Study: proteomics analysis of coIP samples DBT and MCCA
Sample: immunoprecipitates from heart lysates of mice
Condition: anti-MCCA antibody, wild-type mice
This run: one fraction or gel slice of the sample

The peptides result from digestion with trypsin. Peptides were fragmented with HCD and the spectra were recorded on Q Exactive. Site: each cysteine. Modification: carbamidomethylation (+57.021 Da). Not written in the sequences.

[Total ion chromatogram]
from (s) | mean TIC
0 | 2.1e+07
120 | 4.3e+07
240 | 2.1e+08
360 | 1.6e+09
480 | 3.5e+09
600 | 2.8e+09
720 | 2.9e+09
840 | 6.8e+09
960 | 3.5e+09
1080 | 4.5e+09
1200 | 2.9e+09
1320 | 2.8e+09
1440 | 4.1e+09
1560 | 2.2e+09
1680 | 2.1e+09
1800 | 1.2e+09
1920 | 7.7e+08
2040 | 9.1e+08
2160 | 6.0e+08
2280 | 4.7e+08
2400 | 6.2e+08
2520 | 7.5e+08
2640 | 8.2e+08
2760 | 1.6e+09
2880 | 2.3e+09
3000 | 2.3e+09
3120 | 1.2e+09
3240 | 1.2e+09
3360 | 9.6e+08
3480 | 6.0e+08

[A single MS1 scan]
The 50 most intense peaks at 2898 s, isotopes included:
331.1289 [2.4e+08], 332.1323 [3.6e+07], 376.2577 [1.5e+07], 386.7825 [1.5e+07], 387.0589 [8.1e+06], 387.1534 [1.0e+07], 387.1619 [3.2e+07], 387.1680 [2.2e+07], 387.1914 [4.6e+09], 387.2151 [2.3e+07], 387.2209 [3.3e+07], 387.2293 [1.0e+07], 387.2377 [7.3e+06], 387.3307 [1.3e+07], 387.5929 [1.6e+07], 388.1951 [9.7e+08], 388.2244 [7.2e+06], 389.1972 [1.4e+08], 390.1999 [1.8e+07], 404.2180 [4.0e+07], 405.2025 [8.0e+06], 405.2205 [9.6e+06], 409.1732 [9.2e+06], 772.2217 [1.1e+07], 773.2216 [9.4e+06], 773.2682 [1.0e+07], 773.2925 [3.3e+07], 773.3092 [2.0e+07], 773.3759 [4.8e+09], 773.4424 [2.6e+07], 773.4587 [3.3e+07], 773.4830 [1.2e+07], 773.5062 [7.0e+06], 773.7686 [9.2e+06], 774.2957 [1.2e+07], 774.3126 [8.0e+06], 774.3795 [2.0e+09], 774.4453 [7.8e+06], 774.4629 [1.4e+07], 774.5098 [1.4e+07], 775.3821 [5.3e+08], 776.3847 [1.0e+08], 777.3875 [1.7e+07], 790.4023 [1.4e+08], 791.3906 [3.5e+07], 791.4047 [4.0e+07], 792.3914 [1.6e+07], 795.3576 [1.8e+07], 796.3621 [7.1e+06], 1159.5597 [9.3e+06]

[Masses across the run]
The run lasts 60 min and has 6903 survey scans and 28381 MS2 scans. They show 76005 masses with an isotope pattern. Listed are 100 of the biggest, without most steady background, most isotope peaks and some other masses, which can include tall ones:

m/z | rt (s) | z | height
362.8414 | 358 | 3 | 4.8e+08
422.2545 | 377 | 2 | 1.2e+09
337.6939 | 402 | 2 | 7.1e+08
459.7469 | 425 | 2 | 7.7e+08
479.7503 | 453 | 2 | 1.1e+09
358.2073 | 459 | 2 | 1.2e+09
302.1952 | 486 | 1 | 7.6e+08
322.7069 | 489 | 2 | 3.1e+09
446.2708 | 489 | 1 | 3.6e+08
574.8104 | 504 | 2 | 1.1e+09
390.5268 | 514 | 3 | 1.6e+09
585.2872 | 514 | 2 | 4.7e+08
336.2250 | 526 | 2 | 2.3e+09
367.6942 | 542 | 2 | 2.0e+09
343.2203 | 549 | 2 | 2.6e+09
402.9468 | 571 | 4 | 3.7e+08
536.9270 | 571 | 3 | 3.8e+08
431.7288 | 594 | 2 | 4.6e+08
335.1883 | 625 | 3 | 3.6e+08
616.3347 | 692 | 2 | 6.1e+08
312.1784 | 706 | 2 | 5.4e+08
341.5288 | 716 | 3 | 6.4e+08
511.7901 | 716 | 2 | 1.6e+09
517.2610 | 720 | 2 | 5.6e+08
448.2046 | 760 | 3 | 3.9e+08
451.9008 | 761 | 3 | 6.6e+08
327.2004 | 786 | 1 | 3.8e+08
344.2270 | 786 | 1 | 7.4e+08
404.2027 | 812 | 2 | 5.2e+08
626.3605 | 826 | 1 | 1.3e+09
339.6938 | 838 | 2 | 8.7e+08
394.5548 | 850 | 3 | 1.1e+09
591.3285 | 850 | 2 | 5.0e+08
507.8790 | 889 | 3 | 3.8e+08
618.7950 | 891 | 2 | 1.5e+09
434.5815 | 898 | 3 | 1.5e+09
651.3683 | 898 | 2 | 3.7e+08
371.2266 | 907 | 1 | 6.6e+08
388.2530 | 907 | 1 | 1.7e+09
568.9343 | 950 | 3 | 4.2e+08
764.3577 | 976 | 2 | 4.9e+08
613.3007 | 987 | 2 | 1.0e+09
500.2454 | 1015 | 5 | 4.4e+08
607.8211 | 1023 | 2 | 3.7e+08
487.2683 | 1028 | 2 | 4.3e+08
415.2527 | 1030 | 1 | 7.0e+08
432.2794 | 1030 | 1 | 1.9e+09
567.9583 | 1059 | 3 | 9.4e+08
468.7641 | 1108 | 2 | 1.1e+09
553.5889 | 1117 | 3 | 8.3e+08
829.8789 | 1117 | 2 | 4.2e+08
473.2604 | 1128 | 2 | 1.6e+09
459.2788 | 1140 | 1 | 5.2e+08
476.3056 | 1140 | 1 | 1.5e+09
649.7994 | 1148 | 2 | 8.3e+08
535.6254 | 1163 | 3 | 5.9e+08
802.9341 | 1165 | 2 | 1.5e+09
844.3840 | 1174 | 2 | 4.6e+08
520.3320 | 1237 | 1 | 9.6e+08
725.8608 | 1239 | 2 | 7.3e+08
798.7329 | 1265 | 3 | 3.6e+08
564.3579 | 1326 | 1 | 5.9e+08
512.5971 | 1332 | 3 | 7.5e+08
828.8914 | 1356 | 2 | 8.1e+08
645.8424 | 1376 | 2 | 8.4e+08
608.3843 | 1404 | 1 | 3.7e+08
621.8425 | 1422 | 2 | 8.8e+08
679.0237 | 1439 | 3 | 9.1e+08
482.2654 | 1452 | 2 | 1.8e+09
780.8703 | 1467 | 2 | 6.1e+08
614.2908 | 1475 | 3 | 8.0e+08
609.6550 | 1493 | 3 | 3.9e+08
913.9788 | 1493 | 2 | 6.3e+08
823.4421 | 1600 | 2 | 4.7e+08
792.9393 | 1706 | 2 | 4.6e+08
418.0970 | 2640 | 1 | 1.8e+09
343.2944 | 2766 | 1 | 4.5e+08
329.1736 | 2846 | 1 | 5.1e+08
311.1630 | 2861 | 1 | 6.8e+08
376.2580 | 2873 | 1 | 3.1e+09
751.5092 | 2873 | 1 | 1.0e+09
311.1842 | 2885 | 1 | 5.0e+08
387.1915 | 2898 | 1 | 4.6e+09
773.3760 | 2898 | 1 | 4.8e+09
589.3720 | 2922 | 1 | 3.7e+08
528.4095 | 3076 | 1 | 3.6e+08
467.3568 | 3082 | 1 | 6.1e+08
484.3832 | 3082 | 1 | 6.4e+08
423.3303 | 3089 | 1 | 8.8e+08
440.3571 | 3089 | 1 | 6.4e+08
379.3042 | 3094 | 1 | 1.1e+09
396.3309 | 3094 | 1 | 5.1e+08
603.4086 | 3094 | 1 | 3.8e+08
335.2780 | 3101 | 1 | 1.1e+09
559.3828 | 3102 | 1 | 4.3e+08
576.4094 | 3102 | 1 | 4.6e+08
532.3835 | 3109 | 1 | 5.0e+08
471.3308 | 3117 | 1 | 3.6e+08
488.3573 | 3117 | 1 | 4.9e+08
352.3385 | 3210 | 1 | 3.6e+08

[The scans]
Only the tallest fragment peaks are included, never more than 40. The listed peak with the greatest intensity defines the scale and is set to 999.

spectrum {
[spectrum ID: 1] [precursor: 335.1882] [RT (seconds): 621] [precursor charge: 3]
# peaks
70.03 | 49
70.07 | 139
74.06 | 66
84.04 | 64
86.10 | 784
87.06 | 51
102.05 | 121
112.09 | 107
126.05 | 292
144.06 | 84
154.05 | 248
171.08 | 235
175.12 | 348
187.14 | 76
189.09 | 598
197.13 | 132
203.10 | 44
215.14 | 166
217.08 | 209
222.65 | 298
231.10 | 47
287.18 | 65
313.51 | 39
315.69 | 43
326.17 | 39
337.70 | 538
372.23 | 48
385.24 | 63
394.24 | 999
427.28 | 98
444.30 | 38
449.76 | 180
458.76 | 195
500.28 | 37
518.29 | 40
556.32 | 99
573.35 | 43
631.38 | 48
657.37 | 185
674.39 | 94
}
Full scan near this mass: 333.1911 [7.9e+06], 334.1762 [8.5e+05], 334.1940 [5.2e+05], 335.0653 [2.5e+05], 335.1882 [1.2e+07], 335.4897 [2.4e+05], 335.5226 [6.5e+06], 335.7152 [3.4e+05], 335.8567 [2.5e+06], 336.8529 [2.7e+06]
Suggested sequence: SEITELRR, very high
Annotation:
74.06 → immonium T
84.04 → immonium E-H2O
86.10 → immonium L/I
102.05 → immonium E
112.09 → immonium R-NH3
175.12 → y1+
187.14 → internal-IT-CO
189.09 → a2+
197.13 → internal-IT-H2O
203.10 → internal-TE-CO
215.14 → internal-IT
217.08 → b2+
222.65 → y3++
231.10 → internal-TE
287.18 → y4++
337.70 → y5++
385.24 → y6-H2O++
394.24 → y6++
427.28 → y3-NH3+
444.30 → y3+
449.76 → y7-H2O++
458.76 → y7++
500.28 → internal-TELR
556.32 → y4-NH3+
573.35 → y4+
657.37 → y5-NH3+
674.39 → y5+

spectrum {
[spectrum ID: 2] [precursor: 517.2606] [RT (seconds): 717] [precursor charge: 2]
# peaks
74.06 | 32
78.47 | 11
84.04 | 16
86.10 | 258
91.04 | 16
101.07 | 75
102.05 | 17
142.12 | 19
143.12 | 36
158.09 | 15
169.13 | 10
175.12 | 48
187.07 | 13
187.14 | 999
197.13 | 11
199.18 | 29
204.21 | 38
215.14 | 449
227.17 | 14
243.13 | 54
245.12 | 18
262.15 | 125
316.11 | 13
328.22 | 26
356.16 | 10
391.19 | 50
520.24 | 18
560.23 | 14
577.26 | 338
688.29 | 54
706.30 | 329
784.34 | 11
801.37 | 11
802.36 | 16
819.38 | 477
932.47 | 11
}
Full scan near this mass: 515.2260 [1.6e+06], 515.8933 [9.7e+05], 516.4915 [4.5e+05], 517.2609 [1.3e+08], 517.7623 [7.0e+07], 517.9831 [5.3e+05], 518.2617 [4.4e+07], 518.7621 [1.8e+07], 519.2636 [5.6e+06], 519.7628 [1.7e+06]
Suggested sequence: TLLEGEESR, very high
Annotation:
74.06 → a1+
84.04 → immonium E-H2O
86.10 → immonium L/I
102.05 → immonium E
158.09 → y1-NH3+
175.12 → y1+
187.07 → internal-EG
187.14 → a2+
197.13 → b2-H2O+
199.18 → internal-LL-CO
215.14 → b2+
227.17 → internal-LL
243.13 → internal-LE
245.12 → y2-NH3+
262.15 → y2+
316.11 → internal-EGE
328.22 → b3+
391.19 → y3+
520.24 → y4+
560.23 → y5-NH3+
577.26 → y5+
688.29 → y6-H2O+
706.30 → y6+
801.37 → y7-H2O+
802.36 → y7-NH3+
819.38 → y7+
932.47 → y8+

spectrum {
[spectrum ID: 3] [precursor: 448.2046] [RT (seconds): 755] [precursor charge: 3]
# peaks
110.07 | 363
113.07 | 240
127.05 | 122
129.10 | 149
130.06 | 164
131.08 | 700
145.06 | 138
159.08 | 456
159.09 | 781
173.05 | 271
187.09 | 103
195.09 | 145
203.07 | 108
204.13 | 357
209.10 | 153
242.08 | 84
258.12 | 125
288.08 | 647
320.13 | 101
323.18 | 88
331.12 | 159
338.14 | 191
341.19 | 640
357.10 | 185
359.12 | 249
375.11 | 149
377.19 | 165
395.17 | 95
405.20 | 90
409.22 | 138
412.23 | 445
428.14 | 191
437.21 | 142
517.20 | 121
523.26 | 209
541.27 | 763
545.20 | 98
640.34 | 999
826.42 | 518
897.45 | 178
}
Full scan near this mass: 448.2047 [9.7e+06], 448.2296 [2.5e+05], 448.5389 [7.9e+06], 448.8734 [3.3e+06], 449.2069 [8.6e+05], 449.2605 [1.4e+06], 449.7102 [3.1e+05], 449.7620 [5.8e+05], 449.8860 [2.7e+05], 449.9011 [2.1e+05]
Suggested sequence: ASN(deam)GDAWVEAHGK, high
Annotation:
110.07 → immonium H
129.10 → y1-H2O+
131.08 → a2+
145.06 → internal-N(deam)G-CO
159.08 → b2+
159.09 → immonium W
173.05 → internal-N(deam)G
195.09 → internal-HG
203.07 → internal-SN(deam)
204.13 → y2+
209.10 → internal-AH
258.12 → internal-AW
288.08 → internal-N(deam)GD
320.13 → internal-EAH-H2O
323.18 → y3-H2O+
331.12 → b4+
338.14 → internal-EAH
341.19 → y3+
359.12 → internal-N(deam)GDA
375.11 → internal-SN(deam)GD
395.17 → internal-EAHG
405.20 → y7-NH3++
412.23 → y4+
428.14 → b5-H2O+
437.21 → internal-VEAH
523.26 → y5-H2O+
541.27 → y5+
640.34 → y6+
826.42 → y7+
897.45 → y8+

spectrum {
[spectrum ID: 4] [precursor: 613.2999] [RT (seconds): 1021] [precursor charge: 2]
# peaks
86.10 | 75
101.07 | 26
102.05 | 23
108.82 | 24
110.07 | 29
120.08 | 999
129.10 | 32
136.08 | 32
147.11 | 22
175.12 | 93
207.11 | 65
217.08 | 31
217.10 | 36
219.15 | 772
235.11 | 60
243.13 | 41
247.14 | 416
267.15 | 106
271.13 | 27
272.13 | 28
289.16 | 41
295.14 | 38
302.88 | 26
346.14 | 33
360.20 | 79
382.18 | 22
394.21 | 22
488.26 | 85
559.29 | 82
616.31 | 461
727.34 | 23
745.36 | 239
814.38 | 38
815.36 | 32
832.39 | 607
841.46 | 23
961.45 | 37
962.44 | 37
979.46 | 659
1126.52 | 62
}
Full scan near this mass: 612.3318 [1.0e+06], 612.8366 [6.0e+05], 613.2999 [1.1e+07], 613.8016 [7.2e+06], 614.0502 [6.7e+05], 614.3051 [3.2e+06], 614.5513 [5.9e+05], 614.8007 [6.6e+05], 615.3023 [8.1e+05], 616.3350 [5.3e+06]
Suggested sequence: VFFSEGAQANR, very high
Annotation:
101.07 → immonium Q
102.05 → immonium E
120.08 → immonium F
175.12 → y1+
207.11 → internal-FS-CO
217.08 → internal-SE
217.10 → internal-FS-H2O
219.15 → a2+
235.11 → internal-FS
247.14 → b2+
267.15 → internal-FF-CO
272.13 → y2-NH3+
289.16 → y2+
295.14 → internal-FF
360.20 → y3+
382.18 → internal-FFS
394.21 → b3+
488.26 → y4+
559.29 → y5+
616.31 → y6+
727.34 → y7-H2O+
745.36 → y7+
814.38 → y8-H2O+
815.36 → y8-NH3+
832.39 → y8+
961.45 → y9-H2O+
962.44 → y9-NH3+
979.46 → y9+
1126.52 → y10+

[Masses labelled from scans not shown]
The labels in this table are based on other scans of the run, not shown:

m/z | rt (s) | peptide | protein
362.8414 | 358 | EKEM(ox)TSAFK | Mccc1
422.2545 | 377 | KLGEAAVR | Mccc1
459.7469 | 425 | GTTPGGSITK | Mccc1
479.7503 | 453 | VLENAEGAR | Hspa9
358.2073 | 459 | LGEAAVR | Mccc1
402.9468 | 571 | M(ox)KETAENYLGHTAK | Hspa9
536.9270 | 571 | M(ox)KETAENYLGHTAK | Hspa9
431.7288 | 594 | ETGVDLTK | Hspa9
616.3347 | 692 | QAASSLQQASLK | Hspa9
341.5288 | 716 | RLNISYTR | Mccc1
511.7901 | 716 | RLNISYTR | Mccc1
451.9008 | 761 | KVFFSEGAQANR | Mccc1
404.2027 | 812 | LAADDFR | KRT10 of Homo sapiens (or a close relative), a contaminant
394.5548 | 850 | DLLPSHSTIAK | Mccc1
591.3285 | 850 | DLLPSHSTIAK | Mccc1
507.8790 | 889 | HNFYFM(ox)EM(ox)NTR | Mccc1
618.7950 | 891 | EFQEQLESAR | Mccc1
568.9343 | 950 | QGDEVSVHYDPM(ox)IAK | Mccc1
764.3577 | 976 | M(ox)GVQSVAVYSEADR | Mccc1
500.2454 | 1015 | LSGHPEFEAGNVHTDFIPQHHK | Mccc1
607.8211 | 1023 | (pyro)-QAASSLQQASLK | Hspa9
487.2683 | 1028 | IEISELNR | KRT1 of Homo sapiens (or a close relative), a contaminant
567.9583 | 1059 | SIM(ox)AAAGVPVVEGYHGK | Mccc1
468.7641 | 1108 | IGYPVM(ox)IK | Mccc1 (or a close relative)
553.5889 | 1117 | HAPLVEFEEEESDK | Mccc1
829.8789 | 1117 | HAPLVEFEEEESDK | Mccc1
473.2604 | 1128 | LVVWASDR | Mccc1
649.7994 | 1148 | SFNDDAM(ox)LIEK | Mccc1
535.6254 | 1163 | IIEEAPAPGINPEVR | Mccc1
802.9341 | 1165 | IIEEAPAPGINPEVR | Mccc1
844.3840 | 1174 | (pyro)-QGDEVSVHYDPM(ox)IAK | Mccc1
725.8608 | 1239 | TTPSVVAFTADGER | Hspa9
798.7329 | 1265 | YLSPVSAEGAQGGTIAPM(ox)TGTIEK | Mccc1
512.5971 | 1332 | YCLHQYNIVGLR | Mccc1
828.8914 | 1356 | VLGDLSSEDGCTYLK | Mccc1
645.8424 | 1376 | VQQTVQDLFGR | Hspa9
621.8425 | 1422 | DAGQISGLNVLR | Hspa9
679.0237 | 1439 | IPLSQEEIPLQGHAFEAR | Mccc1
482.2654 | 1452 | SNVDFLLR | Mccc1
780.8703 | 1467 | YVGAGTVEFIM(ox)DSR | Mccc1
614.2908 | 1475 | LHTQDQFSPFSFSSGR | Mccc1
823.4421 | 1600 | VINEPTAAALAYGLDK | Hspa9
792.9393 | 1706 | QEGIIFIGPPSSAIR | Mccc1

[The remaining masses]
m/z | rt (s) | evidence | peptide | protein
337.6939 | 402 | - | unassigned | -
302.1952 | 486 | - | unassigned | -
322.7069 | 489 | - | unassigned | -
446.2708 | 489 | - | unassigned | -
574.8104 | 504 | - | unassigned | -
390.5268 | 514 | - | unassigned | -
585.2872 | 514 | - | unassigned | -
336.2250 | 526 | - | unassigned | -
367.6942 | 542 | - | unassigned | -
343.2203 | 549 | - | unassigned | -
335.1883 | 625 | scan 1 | SEITELRR | KRT10 of Homo sapiens (or a close relative), a contaminant
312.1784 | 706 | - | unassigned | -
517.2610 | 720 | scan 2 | TLLEGEESR | KRT1 of Homo sapiens (or a close relative), a contaminant
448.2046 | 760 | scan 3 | ASN(deam)GDAWVEAHGK | Hspa9
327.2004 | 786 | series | probably a PEG-type polymer or detergent, one of a series with steps of C2H4O | -
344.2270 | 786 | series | probably a PEG-type polymer or detergent, one of a series with steps of C2H4O | -
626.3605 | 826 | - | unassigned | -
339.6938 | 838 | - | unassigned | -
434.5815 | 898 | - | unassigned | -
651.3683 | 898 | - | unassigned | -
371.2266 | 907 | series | probably a PEG-type polymer or detergent, one of a series with steps of C2H4O | -
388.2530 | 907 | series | probably a PEG-type polymer or detergent, one of a series with steps of C2H4O | -
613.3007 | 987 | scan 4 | VFFSEGAQANR | Mccc1
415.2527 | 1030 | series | probably a PEG-type polymer or detergent, one of a series with steps of C2H4O | -
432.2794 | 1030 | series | probably a PEG-type polymer or detergent, one of a series with steps of C2H4O | -
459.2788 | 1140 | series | probably a PEG-type polymer or detergent, one of a series with steps of C2H4O | -
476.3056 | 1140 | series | probably a PEG-type polymer or detergent, one of a series with steps of C2H4O | -
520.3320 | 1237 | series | probably a PEG-type polymer or detergent, one of a series with steps of C2H4O | -
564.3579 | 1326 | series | probably a PEG-type polymer or detergent, one of a series with steps of C2H4O | -
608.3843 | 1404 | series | probably a PEG-type polymer or detergent, one of a series with steps of C2H4O | -
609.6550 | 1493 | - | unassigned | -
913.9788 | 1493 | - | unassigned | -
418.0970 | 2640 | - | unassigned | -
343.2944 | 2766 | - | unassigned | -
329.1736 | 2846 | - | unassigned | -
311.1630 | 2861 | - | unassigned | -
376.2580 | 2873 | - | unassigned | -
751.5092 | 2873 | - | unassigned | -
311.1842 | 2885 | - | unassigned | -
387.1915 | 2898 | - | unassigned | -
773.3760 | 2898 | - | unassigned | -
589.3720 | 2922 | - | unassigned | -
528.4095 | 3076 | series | probably a PEG-type polymer or detergent, one of a series with steps of C2H4O | -
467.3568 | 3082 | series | probably a PEG-type polymer or detergent, one of a series with steps of C2H4O | -
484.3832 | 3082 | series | probably a PEG-type polymer or detergent, one of a series with steps of C2H4O | -
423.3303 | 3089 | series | probably a PEG-type polymer or detergent, one of a series with steps of C2H4O | -
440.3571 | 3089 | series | probably a PEG-type polymer or detergent, one of a series with steps of C2H4O | -
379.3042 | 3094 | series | probably a PEG-type polymer or detergent, one of a series with steps of C2H4O | -
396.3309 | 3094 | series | probably a PEG-type polymer or detergent, one of a series with steps of C2H4O | -
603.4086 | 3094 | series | probably a PEG-type polymer or detergent, one of a series with steps of C2H4O | -
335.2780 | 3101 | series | probably a PEG-type polymer or detergent, one of a series with steps of C2H4O | -
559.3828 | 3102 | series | probably a PEG-type polymer or detergent, one of a series with steps of C2H4O | -
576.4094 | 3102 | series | probably a PEG-type polymer or detergent, one of a series with steps of C2H4O | -
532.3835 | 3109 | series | probably a PEG-type polymer or detergent, one of a series with steps of C2H4O | -
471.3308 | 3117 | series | probably a PEG-type polymer or detergent, one of a series with steps of C2H4O | -
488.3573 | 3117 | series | probably a PEG-type polymer or detergent, one of a series with steps of C2H4O | -
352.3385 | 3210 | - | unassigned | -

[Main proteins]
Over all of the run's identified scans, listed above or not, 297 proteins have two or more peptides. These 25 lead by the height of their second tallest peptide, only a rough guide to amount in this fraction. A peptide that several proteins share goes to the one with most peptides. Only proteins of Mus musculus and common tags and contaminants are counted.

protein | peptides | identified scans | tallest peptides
Methylcrotonoyl-CoA carboxylase subunit alpha, mitochondrial (Mccc1, Q99MR8) | 146 | 798 | 1.8e+09 1.6e+09 1.6e+09
Stress-70 protein, mitochondrial (Hspa9, P38647) | 93 | 468 | 1.1e+09 8.8e+08 8.4e+08
Keratin, type II cytoskeletal 1 (KRT1, P04264, Homo sapiens), a common contaminant | 63 | 204 | 5.6e+08 4.3e+08 4.0e+08
Keratin, type I cytoskeletal 10 (KRT10, P13645, Homo sapiens), a common contaminant | 43 | 116 | 5.2e+08 3.6e+08 3.0e+08
Keratin, type I cytoskeletal 9 (KRT9, P35527, Homo sapiens), a common contaminant | 42 | 125 | 6.3e+08 3.3e+08 1.9e+08
Sarcoplasmic/endoplasmic reticulum calcium ATPase 2 (Atp2a2, O55143) | 59 | 201 | 2.8e+08 2.7e+08 2.0e+08
Trifunctional enzyme subunit alpha, mitochondrial (Hadha, Q8BMS1) | 37 | 107 | 2.3e+08 2.2e+08 2.1e+08
Immunoglobulin heavy constant gamma 2A (Ighg2a, P01865) (or a close relative) | 21 | 70 | 2.2e+08 2.2e+08 9.6e+07
Keratin, type II cytoskeletal 2 epidermal (KRT2, P35908, Homo sapiens), a common contaminant | 49 | 109 | 2.2e+08 2.1e+08 2.0e+08
ADP/ATP translocase 1 (Slc25a4, P48962) | 21 | 45 | 2.1e+08 2.0e+08 1.1e+08
Glycogen phosphorylase, muscle form (Pygm, Q9WUB3) | 67 | 168 | 2.7e+08 1.6e+08 1.6e+08
ATP synthase F(1) complex subunit alpha, mitochondrial (Atp5f1a, Q03265) | 32 | 82 | 1.5e+08 1.2e+08 1.2e+08
Endoplasmic reticulum chaperone BiP (Hspa5, P20029) | 43 | 71 | 1.4e+08 1.1e+08 8.3e+07
Trypsin (P00761, Sus scrofa), a common contaminant | 16 | 58 | 5.5e+09 1.1e+08 3.2e+07
Isocitrate dehydrogenase [NADP], mitochondrial (Idh2, P54071) | 27 | 57 | 1.1e+08 1.1e+08 8.2e+07
Myosin-6 (Myh6, Q02566) | 123 | 254 | 1.1e+08 1.0e+08 1.0e+08
Carnitine O-palmitoyltransferase 1, muscle isoform (Cpt1b, Q924X2) | 38 | 85 | 1.8e+08 1.0e+08 7.7e+07
Immunoglobulin kappa constant (Igkc, P01837) | 6 | 13 | 1.3e+08 9.9e+07 2.0e+07
Heat shock cognate 71 kDa protein (Hspa8, P63017) | 35 | 70 | 1.2e+08 8.8e+07 7.4e+07
Albumin (ALB, P02769, Bos taurus), a common contaminant | 40 | 80 | 1.2e+08 8.5e+07 7.9e+07
ATP-dependent 6-phosphofructokinase, muscle type (Pfkm, P47857) | 31 | 55 | 1.0e+08 7.9e+07 6.6e+07
Glycogen phosphorylase, brain form (Pygb, Q8CI94) | 36 | 60 | 1.2e+08 7.7e+07 7.5e+07
Aconitate hydratase, mitochondrial (Aco2, Q99KI0) | 39 | 73 | 7.3e+07 6.9e+07 6.7e+07
ATP synthase F(1) complex catalytic subunit beta, mitochondrial (Atp5f1b, P56480) | 24 | 68 | 7.4e+07 6.5e+07 5.2e+07
Actin, alpha cardiac muscle 1 (Actc1, P68033) (or a close relative) | 18 | 31 | 9.5e+07 6.4e+07 6.0e+07